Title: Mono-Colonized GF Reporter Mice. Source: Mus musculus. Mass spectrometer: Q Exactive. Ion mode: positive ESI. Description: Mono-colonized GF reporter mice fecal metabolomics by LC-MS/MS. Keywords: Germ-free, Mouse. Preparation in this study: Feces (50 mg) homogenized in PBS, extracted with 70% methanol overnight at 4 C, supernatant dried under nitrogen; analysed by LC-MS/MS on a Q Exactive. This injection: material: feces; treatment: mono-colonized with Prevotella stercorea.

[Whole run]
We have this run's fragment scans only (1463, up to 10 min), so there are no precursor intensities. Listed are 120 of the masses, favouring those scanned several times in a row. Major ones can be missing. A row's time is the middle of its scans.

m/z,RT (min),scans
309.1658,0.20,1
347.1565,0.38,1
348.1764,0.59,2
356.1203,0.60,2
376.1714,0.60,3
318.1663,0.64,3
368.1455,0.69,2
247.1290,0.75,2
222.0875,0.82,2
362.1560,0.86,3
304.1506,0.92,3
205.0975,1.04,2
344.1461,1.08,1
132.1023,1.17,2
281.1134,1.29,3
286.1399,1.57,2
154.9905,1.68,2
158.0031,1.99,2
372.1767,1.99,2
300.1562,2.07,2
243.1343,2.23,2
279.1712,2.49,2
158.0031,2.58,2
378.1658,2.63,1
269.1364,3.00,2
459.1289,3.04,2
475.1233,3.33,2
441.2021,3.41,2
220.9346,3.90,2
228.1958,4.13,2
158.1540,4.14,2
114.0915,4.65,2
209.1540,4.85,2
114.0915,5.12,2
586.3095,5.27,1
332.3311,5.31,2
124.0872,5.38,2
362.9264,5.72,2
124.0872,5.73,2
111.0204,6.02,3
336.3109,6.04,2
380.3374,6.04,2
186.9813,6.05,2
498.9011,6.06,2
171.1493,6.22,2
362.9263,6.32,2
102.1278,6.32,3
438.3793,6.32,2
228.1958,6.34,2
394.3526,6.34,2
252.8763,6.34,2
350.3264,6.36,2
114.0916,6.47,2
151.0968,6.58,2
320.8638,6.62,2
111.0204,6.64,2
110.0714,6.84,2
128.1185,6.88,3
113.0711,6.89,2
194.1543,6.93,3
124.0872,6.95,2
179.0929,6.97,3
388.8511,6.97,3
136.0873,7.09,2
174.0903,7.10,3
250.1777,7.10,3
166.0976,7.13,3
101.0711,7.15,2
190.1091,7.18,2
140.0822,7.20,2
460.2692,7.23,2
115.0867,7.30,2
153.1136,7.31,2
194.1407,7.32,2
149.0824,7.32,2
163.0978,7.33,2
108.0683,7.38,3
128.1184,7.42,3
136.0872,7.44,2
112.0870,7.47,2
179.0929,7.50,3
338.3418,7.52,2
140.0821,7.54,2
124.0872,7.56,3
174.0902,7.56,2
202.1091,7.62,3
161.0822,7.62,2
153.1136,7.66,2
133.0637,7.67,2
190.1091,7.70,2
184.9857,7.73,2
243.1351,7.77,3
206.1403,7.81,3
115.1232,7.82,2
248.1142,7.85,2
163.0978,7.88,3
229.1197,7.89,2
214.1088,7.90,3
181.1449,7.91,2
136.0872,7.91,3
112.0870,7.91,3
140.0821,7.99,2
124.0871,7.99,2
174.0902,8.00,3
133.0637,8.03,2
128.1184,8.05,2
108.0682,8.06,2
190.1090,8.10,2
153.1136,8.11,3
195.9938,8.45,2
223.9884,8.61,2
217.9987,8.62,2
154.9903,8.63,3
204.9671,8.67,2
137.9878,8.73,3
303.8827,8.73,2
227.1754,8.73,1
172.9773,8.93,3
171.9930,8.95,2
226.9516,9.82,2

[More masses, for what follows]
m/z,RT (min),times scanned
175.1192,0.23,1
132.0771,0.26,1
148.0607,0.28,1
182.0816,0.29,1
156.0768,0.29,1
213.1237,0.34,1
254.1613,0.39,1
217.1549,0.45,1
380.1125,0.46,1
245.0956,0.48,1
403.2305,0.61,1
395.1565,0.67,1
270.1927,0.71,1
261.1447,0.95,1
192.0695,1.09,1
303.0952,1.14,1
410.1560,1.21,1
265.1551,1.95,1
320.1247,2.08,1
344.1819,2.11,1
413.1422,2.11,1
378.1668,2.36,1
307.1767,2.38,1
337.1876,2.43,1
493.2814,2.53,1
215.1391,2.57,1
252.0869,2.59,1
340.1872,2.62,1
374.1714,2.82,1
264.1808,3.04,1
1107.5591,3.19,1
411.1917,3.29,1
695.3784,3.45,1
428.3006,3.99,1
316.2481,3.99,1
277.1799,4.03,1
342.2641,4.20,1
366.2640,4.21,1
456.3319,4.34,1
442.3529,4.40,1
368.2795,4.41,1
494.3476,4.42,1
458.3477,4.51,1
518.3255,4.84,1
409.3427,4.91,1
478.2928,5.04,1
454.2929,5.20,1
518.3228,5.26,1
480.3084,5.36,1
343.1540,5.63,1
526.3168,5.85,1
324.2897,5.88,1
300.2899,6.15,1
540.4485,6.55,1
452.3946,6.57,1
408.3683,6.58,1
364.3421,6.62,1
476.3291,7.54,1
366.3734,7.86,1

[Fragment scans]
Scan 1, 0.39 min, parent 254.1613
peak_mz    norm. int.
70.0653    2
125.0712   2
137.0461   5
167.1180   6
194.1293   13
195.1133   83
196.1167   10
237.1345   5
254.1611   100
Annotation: Tentatively Verpacamide A, NC(N)=NCCCC1NC(=O)C2CCCN2C1=O or a related isomer (C11H19N5O2, [M+H]+). Confidence 0.60. Likely class: Carboxylic acids and derivatives.
Peaks: 254.1611 precursor | 237.1345 C11H17N4O2+ loss of NH3 | 195.1133 C10H15N2O2+ loss of CH5N3 | 194.1293 C10H16N3O+ loss of CH4N2O | 167.1180 C9H15N2O+ loss of C2H5N3O | 137.0461 C5H5N4O+

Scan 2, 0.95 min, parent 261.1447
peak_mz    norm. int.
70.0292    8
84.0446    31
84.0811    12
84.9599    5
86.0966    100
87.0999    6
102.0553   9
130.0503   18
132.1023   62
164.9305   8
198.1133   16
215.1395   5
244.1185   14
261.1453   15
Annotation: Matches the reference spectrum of gamma-Glutamylleucine. Formula C11H20N2O5, ion [M+H]+, structure CC(C)CC(N=C(O)CCC(N)C(=O)O)C(=O)O. Stereochemistry is not determined. Class: Organic acids and derivatives > Carboxylic acids and derivatives.
Peaks: 261.1453 precursor | 244.1185 C11H18NO5+ loss of NH3 | 198.1133 C10H16NO3+ loss of CH5NO2 | 132.1023 C6H14NO2+ | 130.0503 C5H8NO3+ | 102.0553 C4H8NO2+ | 86.0966 C5H12N+ | 84.0446 C4H6NO+

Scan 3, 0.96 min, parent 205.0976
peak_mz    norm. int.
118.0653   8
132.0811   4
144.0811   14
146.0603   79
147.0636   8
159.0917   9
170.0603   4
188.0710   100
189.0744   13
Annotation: C11H12N2O2, seen as [M+H]+. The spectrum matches Tryptophan, NC(Cc1c[nH]c2ccccc12)C(=O)O (MSI level 2). Could also be O=C(O)CNCc1c[nH]c2ccccc12. Belongs to Organoheterocyclic compounds > Indoles and derivatives.
Peaks: 188.0710 C11H10NO2+ loss of NH3 | 170.0603 C11H8NO+ loss of H2O + NH3 | 159.0917 C10H11N2+ loss of CH2O2 | 146.0603 C9H8NO+ loss of C2H5NO | 144.0811 C10H10N+ loss of CH3NO2 | 132.0811 C9H10N+ loss of C2H3NO2 | 118.0653 C8H8N+ loss of C3H5NO2

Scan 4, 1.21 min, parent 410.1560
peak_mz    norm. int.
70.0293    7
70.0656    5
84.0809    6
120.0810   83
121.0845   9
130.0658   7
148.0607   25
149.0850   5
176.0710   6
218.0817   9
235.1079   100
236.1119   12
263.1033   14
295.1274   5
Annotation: Tentatively Asp-Phe-Glu, NC(CC(=O)O)C(=O)NC(Cc1ccccc1)C(=O)NC(CCC(=O)O)C(=O)O or a related isomer (C18H23N3O8, [M+H]+). Confidence 0.61.
Peaks: 263.1033 C13H15N2O4+ | 235.1079 C12H15N2O3+ | 218.0817 C12H12NO3+ | 176.0710 C10H10NO2+ | 148.0607 C5H10NO4+ | 130.0658 C9H8N+ | 120.0810 C8H10N+ | 84.0809 C5H10N+ | 70.0656 C4H8N+ | 70.0293 C3H4NO+

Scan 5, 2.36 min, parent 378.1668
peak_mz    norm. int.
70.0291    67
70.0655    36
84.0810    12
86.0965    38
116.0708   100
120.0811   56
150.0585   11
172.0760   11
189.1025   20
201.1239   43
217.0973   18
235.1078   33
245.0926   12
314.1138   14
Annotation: Tentatively Asp-Phe-Pro, NC(CC(=O)O)C(=O)NC(Cc1ccccc1)C(=O)N1CCCC1C(=O)O or a related isomer (C18H23N3O6, [M+H]+). Confidence 0.67.
Peaks: 314.1138 C16H16N3O4+ | 245.0926 C13H13N2O3+ | 235.1078 C12H15N2O3+ | 217.0973 C12H13N2O2+ | 201.1239 C9H17N2O3+ | 189.1025 C11H13N2O+ | 172.0760 C11H10NO+ | 120.0811 C8H10N+ | 116.0708 C5H10NO2+ | 86.0965 C5H12N+ | 84.0810 C5H10N+ | 70.0655 C4H8N+ | 70.0291 C3H4NO+

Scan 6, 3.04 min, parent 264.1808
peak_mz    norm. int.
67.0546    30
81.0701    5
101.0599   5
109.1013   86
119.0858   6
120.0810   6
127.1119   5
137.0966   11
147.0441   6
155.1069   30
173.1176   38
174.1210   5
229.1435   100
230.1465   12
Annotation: A weak lead: MG 9:1;O, C12H22O5, [M+NH4]+. Confidence 0.55.
Peaks: 229.1435 C12H21O4+ loss of H2O + NH3 | 173.1176 C9H17O3+ loss of C3H9NO2 | 155.1069 C9H15O2+ | 137.0966 C9H13O+ | 127.1119 C8H15O+ | 119.0858 C9H11+ | 109.1013 C8H13+ | 101.0599 C5H9O2+ | 81.0701 C6H9+ | 67.0546 C5H7+

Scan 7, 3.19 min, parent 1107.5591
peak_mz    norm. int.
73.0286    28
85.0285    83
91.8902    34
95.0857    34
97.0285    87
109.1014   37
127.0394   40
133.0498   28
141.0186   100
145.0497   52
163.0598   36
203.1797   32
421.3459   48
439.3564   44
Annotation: Tentatively CC1(C)CC2C3=CCC4C5(C)CCC(OC6OC(C(=O)O)C(O)C(O)C6OC6OC(CO)C(O)C(O)C6OC6OC(CO)C(O)C(O)C6O)C(C)(CO)C5CCC4(C)C3(C)CCC2(C)C(OC2OCC(O)C(O)C2O)C1O or a related isomer (C53H86O24, [M+H]+). Confidence 0.53. Likely class: Prenol lipids.
Peaks: 439.3564 C30H47O2+ | 421.3459 C30H45O+ | 203.1797 C15H23+ | 163.0598 C6H11O5+ | 145.0497 C6H9O4+ | 141.0186 C6H5O4+ | 133.0498 C5H9O4+ | 127.0394 C6H7O3+ | 109.1014 C8H13+ | 97.0285 C5H5O2+ | 95.0857 C7H11+ | 85.0285 C4H5O2+ | 73.0286 C3H5O2+

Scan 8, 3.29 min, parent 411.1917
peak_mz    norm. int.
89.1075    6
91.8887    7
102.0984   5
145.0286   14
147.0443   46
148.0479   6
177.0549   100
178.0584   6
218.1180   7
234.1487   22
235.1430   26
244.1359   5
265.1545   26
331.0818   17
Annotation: [M+H]+ of C23H26N2O5; best candidate, uncertain: COc1cc(C=CC(=O)NCCCCNC(=O)C=Cc2ccc(O)cc2)ccc1O. Confidence 0.69. Likely class: Cinnamic acids and derivatives.
Peaks: 265.1545 C14H21N2O3+ | 234.1487 C14H20NO2+ | 218.1180 C13H16NO2+ | 177.0549 C10H9O3+ | 147.0443 C9H7O2+ | 145.0286 C9H5O2+ | 89.1075 C4H13N2+
Chance of each structure for C23H26N2O5 [M+H]+: 69% COc1cc(C=CC(=O)NCCCCNC(=O)C=Cc2ccc(O)cc2)ccc1O | 4% Coumaroyl feruloylputrescine, COc1cc(C=CC(=O)N(CCCCN)C(=O)C=Cc2ccc(O)cc2)ccc1O | 27% none of these

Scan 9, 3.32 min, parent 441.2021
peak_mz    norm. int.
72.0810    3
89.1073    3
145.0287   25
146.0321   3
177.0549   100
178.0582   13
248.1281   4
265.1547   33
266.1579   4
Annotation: [M+H]+ of Diferuloyl putrescine (C24H28N2O6); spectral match. COc1cc(C=CC(=O)NCCCCNC(=O)C=Cc2ccc(O)c(OC)c2)ccc1O. Belongs to Phenols.
Peaks: 265.1547 C14H21N2O3+ from *NCCCCNC(=O)C=Cc1ccc(O)c(OC)c1 | 248.1281 C14H18NO3+ from *CCCCNC(=O)C=Cc1ccc(O)c(OC)c1 | 177.0549 C10H9O3+ feruloyl acylium | 145.0287 C9H5O2+

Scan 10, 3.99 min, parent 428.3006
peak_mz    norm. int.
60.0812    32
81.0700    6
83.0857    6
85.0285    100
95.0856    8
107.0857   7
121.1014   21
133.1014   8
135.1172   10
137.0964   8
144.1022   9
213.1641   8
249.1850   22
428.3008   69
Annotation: Lipid: CAR 16:2;O2 (C23H41NO6, [M+H]+).
Peaks: 428.3008 precursor | 249.1850 C16H25O2+ | 213.1641 C16H21+ | 144.1022 C7H14NO2+ | 137.0964 C9H13O+ | 135.1172 C10H15+ | 133.1014 C10H13+ | 121.1014 C9H13+ | 107.0857 C8H11+ | 95.0856 C7H11+ | 85.0285 C4H5O2+ | 83.0857 C6H11+ | 81.0700 C6H9+ | 60.0812 C3H10N+

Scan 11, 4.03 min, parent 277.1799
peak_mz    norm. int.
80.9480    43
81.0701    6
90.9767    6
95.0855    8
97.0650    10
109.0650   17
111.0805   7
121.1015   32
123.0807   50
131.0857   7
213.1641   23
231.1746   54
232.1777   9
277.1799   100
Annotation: [M+H]+ of C17H24O3; best candidate, uncertain: 13-Keto-8(14)-Podocarpen-18-oic acid, CC1(C(=O)O)CCCC2(C)C3CCC(=O)C=C3CCC12. Confidence 0.58.
Peaks: 277.1799 precursor | 231.1746 C16H23O+ loss of CH2O2 | 213.1641 C16H21+ loss of CH2O2 + H2O | 131.0857 C10H11+ | 123.0807 C8H11O+ | 121.1015 C9H13+ | 111.0805 C7H11O+ | 109.0650 C7H9O+ | 97.0650 C6H9O+ | 95.0855 C7H11+ | 81.0701 C6H9+
Chance of each structure for C17H24O3 [M+H]+: 58% 13-Keto-8(14)-Podocarpen-18-oic acid, CC1(C(=O)O)CCCC2(C)C3CCC(=O)C=C3CCC12 | 4% CC1(C(=O)O)CCC2C(CCC3=CC(=O)CCC32C)C1 | 3% CC(C)=C1CC(C)(C(=O)O)C23CCCC12CC(=O)CC3 | 35% none of these

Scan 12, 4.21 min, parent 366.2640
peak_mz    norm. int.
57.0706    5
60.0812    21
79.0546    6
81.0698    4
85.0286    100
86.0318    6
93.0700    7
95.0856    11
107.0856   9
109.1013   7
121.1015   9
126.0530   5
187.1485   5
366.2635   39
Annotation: A weak lead: CAR 14:3, C21H35NO4, [M+H]+. Confidence 0.67.
Peaks: 366.2635 precursor | 187.1485 C14H19+ | 121.1015 C9H13+ | 109.1013 C8H13+ | 107.0856 C8H11+ | 95.0856 C7H11+ | 93.0700 C7H9+ | 85.0286 C4H5O2+ | 81.0698 C6H9+ | 79.0546 C6H7+ | 60.0812 C3H10N+ | 57.0706 C4H9+

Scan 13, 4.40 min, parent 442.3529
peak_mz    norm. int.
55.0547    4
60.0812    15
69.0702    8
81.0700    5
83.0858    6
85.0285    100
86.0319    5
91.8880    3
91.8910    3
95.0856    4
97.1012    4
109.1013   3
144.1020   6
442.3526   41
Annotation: acylcarnitine; CAR 18:1;O; C25H47NO5; [M+H]+.
Peaks: 442.3526 precursor | 144.1020 C7H14NO2+ | 95.0856 C7H11+ | 85.0285 C4H5O2+ | 83.0858 C6H11+ | 81.0700 C6H9+ | 69.0702 C5H9+ | 60.0812 C3H10N+ | 55.0547 C4H7+

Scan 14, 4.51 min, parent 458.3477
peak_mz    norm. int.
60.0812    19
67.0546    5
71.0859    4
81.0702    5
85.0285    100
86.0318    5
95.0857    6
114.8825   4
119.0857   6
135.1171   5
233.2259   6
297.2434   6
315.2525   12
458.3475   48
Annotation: Level 3: CAR 18:1;O2 | C25H47NO6 | [M+H]+. Only the carbons, unsaturation and extra oxygens of the chain are known.
Peaks: 458.3475 precursor | 315.2525 C18H35O4+ | 297.2434 C18H33O3+ | 233.2259 C17H29+ | 135.1171 C10H15+ | 119.0857 C9H11+ | 95.0857 C7H11+ | 85.0285 C4H5O2+ | 81.0702 C6H9+ | 71.0859 C5H11+ | 67.0546 C5H7+ | 60.0812 C3H10N+

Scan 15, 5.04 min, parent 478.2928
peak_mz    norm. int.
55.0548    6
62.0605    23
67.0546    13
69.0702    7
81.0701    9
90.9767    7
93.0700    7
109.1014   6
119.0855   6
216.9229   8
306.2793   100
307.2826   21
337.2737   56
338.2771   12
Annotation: lysophosphatidylethanolamine; LPE 18:2; C23H44NO7P; [M+H]+.
Peaks: 337.2737 C21H37O3+ | 306.2793 C20H36NO+ | 119.0855 C9H11+ | 109.1014 C8H13+ | 93.0700 C7H9+ | 81.0701 C6H9+ | 69.0702 C5H9+ | 67.0546 C5H7+ | 62.0605 C2H8NO+ | 55.0548 C4H7+

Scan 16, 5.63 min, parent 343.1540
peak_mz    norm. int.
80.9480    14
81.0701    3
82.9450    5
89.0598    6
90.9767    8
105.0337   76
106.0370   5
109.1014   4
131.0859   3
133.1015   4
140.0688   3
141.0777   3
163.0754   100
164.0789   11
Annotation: [M+H]+ of C20H22O5; best candidate, uncertain: Di(propylene glycol) dibenzoate, CC(COCC(C)OC(=O)c1ccccc1)OC(=O)c1ccccc1. Confidence 0.59. Likely class: Benzene and substituted derivatives.
Peaks: 163.0754 C10H11O2+ | 109.1014 C8H13+ | 105.0337 C7H5O+
Chance of each structure for C20H22O5 [M+H]+: 59% Di(propylene glycol) dibenzoate, CC(COCC(C)OC(=O)c1ccccc1)OC(=O)c1ccccc1 | 11% 2-(2-benzoyloxypropoxy)propyl benzoate, CC(COC(=O)c1ccccc1)OCC(C)OC(=O)c1ccccc1 | 10% 3-(3-benzoyloxypropoxy)propyl benzoate, O=C(OCCCOCCCOC(=O)c1ccccc1)c1ccccc1 | 9% 2-(1-benzoyloxypropan-2-yloxy)propyl benzoate, CC(COC(=O)c1ccccc1)OC(C)COC(=O)c1ccccc1 | 11% none of these

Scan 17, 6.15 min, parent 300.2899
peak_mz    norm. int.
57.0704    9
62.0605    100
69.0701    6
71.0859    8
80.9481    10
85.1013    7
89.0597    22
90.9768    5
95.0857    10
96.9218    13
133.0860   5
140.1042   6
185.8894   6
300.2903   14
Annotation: Level 3: NAE 16:0 | C18H37NO2 | [M+H]+.
Peaks: 300.2903 precursor | 95.0857 C7H11+ | 85.1013 C6H13+ | 71.0859 C5H11+ | 69.0701 C5H9+ | 62.0605 C2H8NO+ | 57.0704 C4H9+

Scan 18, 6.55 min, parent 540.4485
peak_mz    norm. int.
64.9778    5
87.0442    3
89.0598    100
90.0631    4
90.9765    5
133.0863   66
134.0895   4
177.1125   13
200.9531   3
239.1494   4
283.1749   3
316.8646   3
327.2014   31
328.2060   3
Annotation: Tentatively CCCCCCCCCCCCCCOCCOCCOCCOCCOCCOCCOCCO or a related isomer (C28H58O8, [M+NH4]+). Confidence 0.59. Likely class: Organooxygen compounds.
Peaks: 327.2014 C14H31O8+

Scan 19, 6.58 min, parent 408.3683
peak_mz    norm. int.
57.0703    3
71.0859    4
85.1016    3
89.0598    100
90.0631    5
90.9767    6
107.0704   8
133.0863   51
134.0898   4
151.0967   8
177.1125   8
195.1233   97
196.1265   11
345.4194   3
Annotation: Tentatively 2-[2-[2-(2-tetradecoxyethoxy)ethoxy]ethoxy]ethanol, CCCCCCCCCCCCCCOCCOCCOCCOCCO or a related isomer (C22H46O5, [M+NH4]+). Confidence 0.63. Likely class: Organooxygen compounds.
Peaks: 195.1233 C8H19O5+ | 151.0967 C6H15O4+ | 107.0704 C4H11O3+ | 71.0859 C5H11+

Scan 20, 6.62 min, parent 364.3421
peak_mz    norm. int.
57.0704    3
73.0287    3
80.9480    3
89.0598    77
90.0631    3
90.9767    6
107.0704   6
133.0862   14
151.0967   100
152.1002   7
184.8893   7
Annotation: Tentatively 2-[2-(2-tetradecoxyethoxy)ethoxy]ethanol, CCCCCCCCCCCCCCOCCOCCOCCO or a related isomer (C20H42O4, [M+NH4]+). Confidence 0.52. Likely class: Organooxygen compounds.
Peaks: 151.0967 C6H15O4+ | 107.0704 C4H11O3+

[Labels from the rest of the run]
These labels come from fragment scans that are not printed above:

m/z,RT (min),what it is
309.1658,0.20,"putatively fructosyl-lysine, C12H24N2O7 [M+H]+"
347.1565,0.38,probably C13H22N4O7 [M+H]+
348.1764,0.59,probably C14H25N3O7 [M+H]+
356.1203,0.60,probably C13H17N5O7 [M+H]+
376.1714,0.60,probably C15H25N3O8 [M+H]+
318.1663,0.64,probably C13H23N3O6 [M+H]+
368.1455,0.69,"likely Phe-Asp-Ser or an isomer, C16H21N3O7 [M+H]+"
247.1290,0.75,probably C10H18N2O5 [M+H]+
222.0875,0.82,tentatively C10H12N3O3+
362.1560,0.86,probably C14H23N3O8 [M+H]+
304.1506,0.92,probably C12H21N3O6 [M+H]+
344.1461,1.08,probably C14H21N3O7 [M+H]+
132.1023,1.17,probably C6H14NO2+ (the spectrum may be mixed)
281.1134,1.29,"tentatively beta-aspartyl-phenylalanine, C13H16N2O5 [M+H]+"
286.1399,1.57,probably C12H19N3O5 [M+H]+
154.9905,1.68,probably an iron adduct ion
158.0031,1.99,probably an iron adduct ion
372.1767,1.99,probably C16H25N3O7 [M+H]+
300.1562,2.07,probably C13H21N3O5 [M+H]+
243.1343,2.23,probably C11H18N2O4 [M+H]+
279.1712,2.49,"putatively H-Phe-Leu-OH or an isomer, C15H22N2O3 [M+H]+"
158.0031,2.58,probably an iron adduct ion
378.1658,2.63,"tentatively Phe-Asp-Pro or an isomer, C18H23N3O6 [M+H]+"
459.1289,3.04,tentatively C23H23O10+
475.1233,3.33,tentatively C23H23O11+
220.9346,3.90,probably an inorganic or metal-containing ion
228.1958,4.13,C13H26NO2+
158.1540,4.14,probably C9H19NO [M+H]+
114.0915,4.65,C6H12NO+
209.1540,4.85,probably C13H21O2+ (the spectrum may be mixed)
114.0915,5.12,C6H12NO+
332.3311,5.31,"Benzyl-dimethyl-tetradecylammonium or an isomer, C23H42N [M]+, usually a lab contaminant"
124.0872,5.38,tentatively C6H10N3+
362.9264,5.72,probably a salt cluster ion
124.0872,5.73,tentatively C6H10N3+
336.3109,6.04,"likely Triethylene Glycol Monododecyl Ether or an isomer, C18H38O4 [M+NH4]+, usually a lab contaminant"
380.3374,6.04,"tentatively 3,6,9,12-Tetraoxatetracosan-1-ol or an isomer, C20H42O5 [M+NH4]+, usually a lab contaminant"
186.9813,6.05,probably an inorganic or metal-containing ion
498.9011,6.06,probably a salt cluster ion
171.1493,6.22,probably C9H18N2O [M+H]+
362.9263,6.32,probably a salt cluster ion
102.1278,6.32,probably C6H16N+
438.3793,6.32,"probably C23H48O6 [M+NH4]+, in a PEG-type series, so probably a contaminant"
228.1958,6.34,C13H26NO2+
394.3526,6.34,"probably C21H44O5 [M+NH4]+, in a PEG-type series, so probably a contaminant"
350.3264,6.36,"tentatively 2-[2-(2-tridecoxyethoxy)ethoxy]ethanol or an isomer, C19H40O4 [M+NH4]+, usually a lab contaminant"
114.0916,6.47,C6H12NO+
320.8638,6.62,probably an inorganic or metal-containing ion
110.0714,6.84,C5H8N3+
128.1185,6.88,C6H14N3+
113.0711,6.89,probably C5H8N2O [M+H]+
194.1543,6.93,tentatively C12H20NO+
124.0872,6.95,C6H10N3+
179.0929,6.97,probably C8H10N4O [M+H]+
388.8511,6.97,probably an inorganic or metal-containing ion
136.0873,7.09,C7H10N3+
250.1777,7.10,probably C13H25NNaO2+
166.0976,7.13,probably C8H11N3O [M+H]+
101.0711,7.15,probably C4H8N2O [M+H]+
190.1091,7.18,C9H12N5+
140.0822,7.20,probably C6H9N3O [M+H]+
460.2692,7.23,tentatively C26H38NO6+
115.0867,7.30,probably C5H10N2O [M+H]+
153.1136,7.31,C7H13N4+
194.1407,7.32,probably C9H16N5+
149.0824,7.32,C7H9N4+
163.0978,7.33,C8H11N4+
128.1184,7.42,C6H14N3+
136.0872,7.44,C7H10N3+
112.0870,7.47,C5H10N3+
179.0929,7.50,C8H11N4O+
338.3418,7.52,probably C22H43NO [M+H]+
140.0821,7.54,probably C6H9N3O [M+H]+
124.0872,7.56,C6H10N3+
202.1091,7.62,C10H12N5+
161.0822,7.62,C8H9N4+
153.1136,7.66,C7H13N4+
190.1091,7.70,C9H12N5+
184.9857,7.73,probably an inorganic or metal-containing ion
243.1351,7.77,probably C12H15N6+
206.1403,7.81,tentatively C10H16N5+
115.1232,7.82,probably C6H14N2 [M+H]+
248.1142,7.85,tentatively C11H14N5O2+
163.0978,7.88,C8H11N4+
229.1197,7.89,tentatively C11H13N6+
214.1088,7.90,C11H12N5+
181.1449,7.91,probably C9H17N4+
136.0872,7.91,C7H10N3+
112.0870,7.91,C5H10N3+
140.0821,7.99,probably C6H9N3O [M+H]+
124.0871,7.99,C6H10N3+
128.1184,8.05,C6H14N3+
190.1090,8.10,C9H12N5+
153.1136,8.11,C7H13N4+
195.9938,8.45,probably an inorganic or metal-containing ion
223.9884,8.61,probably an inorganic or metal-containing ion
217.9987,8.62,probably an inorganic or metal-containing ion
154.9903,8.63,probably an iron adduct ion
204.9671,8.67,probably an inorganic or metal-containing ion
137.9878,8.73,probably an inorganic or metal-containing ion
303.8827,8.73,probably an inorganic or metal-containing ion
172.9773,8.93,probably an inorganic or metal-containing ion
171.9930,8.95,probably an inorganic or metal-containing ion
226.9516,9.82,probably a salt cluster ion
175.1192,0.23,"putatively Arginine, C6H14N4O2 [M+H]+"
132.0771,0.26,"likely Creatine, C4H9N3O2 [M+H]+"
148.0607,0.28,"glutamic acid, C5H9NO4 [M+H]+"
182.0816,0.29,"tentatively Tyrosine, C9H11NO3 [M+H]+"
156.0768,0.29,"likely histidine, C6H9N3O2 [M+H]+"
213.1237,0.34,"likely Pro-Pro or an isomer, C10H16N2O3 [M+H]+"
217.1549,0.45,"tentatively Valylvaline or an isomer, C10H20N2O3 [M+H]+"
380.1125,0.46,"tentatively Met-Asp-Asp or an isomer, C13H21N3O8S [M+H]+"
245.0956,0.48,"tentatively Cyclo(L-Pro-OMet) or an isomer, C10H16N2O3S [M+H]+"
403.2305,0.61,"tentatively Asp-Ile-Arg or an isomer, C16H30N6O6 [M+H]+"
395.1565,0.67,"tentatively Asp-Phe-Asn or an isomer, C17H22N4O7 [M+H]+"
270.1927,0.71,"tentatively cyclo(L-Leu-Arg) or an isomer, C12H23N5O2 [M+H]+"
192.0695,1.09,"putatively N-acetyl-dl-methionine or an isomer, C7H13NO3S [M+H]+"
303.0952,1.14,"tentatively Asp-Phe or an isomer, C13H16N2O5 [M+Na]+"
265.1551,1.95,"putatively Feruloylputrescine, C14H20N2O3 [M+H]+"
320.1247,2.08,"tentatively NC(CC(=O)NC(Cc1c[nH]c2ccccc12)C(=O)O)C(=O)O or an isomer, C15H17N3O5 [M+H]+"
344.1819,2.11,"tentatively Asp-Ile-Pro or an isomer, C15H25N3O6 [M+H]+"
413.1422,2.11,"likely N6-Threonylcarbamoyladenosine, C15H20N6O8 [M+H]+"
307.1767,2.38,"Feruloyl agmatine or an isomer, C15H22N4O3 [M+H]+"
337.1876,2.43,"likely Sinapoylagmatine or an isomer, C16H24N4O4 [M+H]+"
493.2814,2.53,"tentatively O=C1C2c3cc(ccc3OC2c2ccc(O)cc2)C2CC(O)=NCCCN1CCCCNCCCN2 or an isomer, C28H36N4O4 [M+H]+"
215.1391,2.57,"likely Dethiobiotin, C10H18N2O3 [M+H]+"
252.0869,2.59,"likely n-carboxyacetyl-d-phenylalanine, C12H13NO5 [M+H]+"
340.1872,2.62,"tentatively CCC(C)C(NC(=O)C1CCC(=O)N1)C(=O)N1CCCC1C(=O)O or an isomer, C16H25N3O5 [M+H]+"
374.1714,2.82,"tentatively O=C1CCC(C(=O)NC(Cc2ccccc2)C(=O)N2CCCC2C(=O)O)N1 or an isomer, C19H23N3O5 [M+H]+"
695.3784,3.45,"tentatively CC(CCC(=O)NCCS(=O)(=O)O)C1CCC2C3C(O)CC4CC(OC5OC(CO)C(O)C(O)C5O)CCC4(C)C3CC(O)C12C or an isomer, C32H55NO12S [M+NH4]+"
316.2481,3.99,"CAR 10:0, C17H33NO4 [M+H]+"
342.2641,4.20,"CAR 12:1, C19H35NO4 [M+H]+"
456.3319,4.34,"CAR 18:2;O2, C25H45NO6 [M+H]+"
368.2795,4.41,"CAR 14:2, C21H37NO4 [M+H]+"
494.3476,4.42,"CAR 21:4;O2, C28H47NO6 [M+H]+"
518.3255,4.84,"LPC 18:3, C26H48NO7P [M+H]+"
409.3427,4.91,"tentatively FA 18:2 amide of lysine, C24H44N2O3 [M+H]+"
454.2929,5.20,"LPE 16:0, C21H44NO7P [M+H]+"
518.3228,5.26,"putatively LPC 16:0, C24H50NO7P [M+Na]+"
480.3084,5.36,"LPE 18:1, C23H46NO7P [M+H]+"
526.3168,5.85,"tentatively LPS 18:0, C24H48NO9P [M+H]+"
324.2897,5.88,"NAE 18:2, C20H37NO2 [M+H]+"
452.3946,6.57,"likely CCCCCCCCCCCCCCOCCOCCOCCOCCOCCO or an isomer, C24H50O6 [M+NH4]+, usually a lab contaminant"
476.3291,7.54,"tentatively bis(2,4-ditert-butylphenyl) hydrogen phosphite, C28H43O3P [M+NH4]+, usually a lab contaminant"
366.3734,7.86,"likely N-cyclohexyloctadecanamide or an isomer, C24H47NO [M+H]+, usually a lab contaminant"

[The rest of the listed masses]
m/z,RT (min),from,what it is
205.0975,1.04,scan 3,"putatively Tryptophan or an isomer, C11H12N2O2 [M+H]+"
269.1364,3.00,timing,probably [M+Na]+ of the molecule that gives 264.1808 (tentatively MG 9:1;O)
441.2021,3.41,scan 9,"putatively Diferuloyl putrescine, C24H28N2O6 [M+H]+"
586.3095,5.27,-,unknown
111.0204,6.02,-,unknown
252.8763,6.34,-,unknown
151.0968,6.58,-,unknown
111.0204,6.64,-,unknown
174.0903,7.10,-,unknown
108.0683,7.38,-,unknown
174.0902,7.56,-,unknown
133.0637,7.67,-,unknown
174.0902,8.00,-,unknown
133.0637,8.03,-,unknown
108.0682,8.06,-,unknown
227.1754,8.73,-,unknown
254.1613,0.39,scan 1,"tentatively Verpacamide A or an isomer, C11H19N5O2 [M+H]+"
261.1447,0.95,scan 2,"putatively gamma-Glutamylleucine or an isomer, C11H20N2O5 [M+H]+"
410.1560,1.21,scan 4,"tentatively Asp-Phe-Glu or an isomer, C18H23N3O8 [M+H]+"
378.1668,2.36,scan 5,"tentatively Asp-Phe-Pro or an isomer, C18H23N3O6 [M+H]+"
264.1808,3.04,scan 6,"tentatively MG 9:1;O, C12H22O5 [M+NH4]+"
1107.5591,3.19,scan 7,"tentatively CC1(C)CC2C3=CCC4C5(C)CCC(OC6OC(C(=O)O)C(O)C(O)C6OC6OC(CO)C(O)C(O)C6OC6OC(CO)C(O)C(O)C6O)C(C)(CO)C5CCC4(C)C3(C)CCC2(C)C(OC2OCC(O)C(O)C2O)C1O or an isomer, C53H86O24 [M+H]+"
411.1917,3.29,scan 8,"tentatively COc1cc(C=CC(=O)NCCCCNC(=O)C=Cc2ccc(O)cc2)ccc1O, C23H26N2O5 [M+H]+"
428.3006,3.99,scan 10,"CAR 16:2;O2, C23H41NO6 [M+H]+"
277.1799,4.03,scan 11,"tentatively 13-Keto-8(14)-Podocarpen-18-oic acid, C17H24O3 [M+H]+"
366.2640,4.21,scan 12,"tentatively CAR 14:3, C21H35NO4 [M+H]+"
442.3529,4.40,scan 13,"CAR 18:1;O, C25H47NO5 [M+H]+"
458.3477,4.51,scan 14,"CAR 18:1;O2, C25H47NO6 [M+H]+"
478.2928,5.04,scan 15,"LPE 18:2, C23H44NO7P [M+H]+"
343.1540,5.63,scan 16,"tentatively Di(propylene glycol) dibenzoate, C20H22O5 [M+H]+, usually a lab contaminant"
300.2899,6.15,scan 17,"NAE 16:0, C18H37NO2 [M+H]+"
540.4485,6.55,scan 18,"tentatively CCCCCCCCCCCCCCOCCOCCOCCOCCOCCOCCOCCO or an isomer, C28H58O8 [M+NH4]+, usually a lab contaminant"
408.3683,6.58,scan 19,"tentatively 2-[2-[2-(2-tetradecoxyethoxy)ethoxy]ethoxy]ethanol or an isomer, C22H46O5 [M+NH4]+, usually a lab contaminant"
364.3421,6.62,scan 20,"tentatively 2-[2-(2-tetradecoxyethoxy)ethoxy]ethanol or an isomer, C20H42O4 [M+NH4]+, usually a lab contaminant"

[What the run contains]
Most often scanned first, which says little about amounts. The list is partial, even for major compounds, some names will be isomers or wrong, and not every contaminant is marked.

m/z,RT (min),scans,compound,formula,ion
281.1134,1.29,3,tentatively beta-aspartyl-phenylalanine,C13H16N2O5,[M+H]+
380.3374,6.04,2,"tentatively 3,6,9,12-Tetraoxatetracosan-1-ol or an isomer, usually a lab contaminant",C20H42O5,[M+NH4]+
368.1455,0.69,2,likely Phe-Asp-Ser or an isomer,C16H21N3O7,[M+H]+
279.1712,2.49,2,putatively H-Phe-Leu-OH or an isomer,C15H22N2O3,[M+H]+
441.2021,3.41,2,putatively Diferuloyl putrescine,C24H28N2O6,[M+H]+
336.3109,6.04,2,"likely Triethylene Glycol Monododecyl Ether or an isomer, usually a lab contaminant",C18H38O4,[M+NH4]+
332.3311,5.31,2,"Benzyl-dimethyl-tetradecylammonium or an isomer, usually a lab contaminant",C23H42N,[M]+
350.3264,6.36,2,"tentatively 2-[2-(2-tridecoxyethoxy)ethoxy]ethanol or an isomer, usually a lab contaminant",C19H40O4,[M+NH4]+
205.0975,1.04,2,putatively Tryptophan or an isomer,C11H12N2O2,[M+H]+
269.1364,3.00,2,tentatively MG 9:1;O,C12H22O5,probably [M+Na]+
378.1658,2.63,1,tentatively Phe-Asp-Pro or an isomer,C18H23N3O6,[M+H]+
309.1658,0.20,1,putatively fructosyl-lysine,C12H24N2O7,[M+H]+
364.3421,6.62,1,"tentatively 2-[2-(2-tetradecoxyethoxy)ethoxy]ethanol or an isomer, usually a lab contaminant",C20H42O4,[M+NH4]+
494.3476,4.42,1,CAR 21:4;O2,C28H47NO6,[M+H]+
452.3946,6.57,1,"likely CCCCCCCCCCCCCCOCCOCCOCCOCCOCCO or an isomer, usually a lab contaminant",C24H50O6,[M+NH4]+
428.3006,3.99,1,CAR 16:2;O2,C23H41NO6,[M+H]+
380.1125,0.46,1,tentatively Met-Asp-Asp or an isomer,C13H21N3O8S,[M+H]+
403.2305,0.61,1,tentatively Asp-Ile-Arg or an isomer,C16H30N6O6,[M+H]+
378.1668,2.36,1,tentatively Asp-Phe-Pro or an isomer,C18H23N3O6,[M+H]+
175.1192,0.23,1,putatively Arginine,C6H14N4O2,[M+H]+
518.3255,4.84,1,LPC 18:3,C26H48NO7P,[M+H]+
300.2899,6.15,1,NAE 16:0,C18H37NO2,[M+H]+
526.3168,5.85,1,tentatively LPS 18:0,C24H48NO9P,[M+H]+
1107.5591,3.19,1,tentatively CC1(C)CC2C3=CCC4C5(C)CCC(OC6OC(C(=O)O)C(O)C(O)C6OC6OC(CO)C(O)C(O)C6OC6OC(CO)C(O)C(O)C6O)C(C)(CO)C5CCC4(C)C3(C)CCC2(C)C(OC2OCC(O)C(O)C2O)C1O or an isomer,C53H86O24,[M+H]+
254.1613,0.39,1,tentatively Verpacamide A or an isomer,C11H19N5O2,[M+H]+
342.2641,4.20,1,CAR 12:1,C19H35NO4,[M+H]+
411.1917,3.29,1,tentatively COc1cc(C=CC(=O)NCCCCNC(=O)C=Cc2ccc(O)cc2)ccc1O,C23H26N2O5,[M+H]+
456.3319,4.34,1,CAR 18:2;O2,C25H45NO6,[M+H]+
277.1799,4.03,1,tentatively 13-Keto-8(14)-Podocarpen-18-oic acid,C17H24O3,[M+H]+
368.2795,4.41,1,CAR 14:2,C21H37NO4,[M+H]+
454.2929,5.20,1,LPE 16:0,C21H44NO7P,[M+H]+
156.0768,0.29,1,likely histidine,C6H9N3O2,[M+H]+
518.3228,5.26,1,putatively LPC 16:0,C24H50NO7P,[M+Na]+
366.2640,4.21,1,tentatively CAR 14:3,C21H35NO4,[M+H]+
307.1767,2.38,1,Feruloyl agmatine or an isomer,C15H22N4O3,[M+H]+
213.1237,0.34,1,likely Pro-Pro or an isomer,C10H16N2O3,[M+H]+
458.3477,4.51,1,CAR 18:1;O2,C25H47NO6,[M+H]+
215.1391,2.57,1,likely Dethiobiotin,C10H18N2O3,[M+H]+
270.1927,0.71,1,tentatively cyclo(L-Leu-Arg) or an isomer,C12H23N5O2,[M+H]+
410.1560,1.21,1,tentatively Asp-Phe-Glu or an isomer,C18H23N3O8,[M+H]+
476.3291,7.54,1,"tentatively bis(2,4-ditert-butylphenyl) hydrogen phosphite, usually a lab contaminant",C28H43O3P,[M+NH4]+
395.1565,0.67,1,tentatively Asp-Phe-Asn or an isomer,C17H22N4O7,[M+H]+
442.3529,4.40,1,CAR 18:1;O,C25H47NO5,[M+H]+
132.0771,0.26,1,likely Creatine,C4H9N3O2,[M+H]+
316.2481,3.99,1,CAR 10:0,C17H33NO4,[M+H]+
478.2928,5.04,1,LPE 18:2,C23H44NO7P,[M+H]+
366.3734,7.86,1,"likely N-cyclohexyloctadecanamide or an isomer, usually a lab contaminant",C24H47NO,[M+H]+
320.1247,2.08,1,tentatively NC(CC(=O)NC(Cc1c[nH]c2ccccc12)C(=O)O)C(=O)O or an isomer,C15H17N3O5,[M+H]+
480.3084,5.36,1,LPE 18:1,C23H46NO7P,[M+H]+
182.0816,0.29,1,tentatively Tyrosine,C9H11NO3,[M+H]+
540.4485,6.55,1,"tentatively CCCCCCCCCCCCCCOCCOCCOCCOCCOCCOCCOCCO or an isomer, usually a lab contaminant",C28H58O8,[M+NH4]+
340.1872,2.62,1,tentatively CCC(C)C(NC(=O)C1CCC(=O)N1)C(=O)N1CCCC1C(=O)O or an isomer,C16H25N3O5,[M+H]+
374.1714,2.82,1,tentatively O=C1CCC(C(=O)NC(Cc2ccccc2)C(=O)N2CCCC2C(=O)O)N1 or an isomer,C19H23N3O5,[M+H]+
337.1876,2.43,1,likely Sinapoylagmatine or an isomer,C16H24N4O4,[M+H]+
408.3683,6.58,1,"tentatively 2-[2-[2-(2-tetradecoxyethoxy)ethoxy]ethoxy]ethanol or an isomer, usually a lab contaminant",C22H46O5,[M+NH4]+
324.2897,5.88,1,NAE 18:2,C20H37NO2,[M+H]+
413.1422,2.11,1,likely N6-Threonylcarbamoyladenosine,C15H20N6O8,[M+H]+
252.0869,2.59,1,likely n-carboxyacetyl-d-phenylalanine,C12H13NO5,[M+H]+
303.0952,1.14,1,tentatively Asp-Phe or an isomer,C13H16N2O5,[M+Na]+
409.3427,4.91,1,tentatively FA 18:2 amide of lysine,C24H44N2O3,[M+H]+
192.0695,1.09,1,putatively N-acetyl-dl-methionine or an isomer,C7H13NO3S,[M+H]+
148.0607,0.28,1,glutamic acid,C5H9NO4,[M+H]+
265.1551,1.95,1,putatively Feruloylputrescine,C14H20N2O3,[M+H]+
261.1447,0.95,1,putatively gamma-Glutamylleucine or an isomer,C11H20N2O5,[M+H]+
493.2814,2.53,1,tentatively O=C1C2c3cc(ccc3OC2c2ccc(O)cc2)C2CC(O)=NCCCN1CCCCNCCCN2 or an isomer,C28H36N4O4,[M+H]+
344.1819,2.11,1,tentatively Asp-Ile-Pro or an isomer,C15H25N3O6,[M+H]+
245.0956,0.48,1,tentatively Cyclo(L-Pro-OMet) or an isomer,C10H16N2O3S,[M+H]+
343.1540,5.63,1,"tentatively Di(propylene glycol) dibenzoate, usually a lab contaminant",C20H22O5,[M+H]+
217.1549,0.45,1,tentatively Valylvaline or an isomer,C10H20N2O3,[M+H]+
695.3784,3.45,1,tentatively CC(CCC(=O)NCCS(=O)(=O)O)C1CCC2C3C(O)CC4CC(OC5OC(CO)C(O)C(O)C5O)CCC4(C)C3CC(O)C12C or an isomer,C32H55NO12S,[M+NH4]+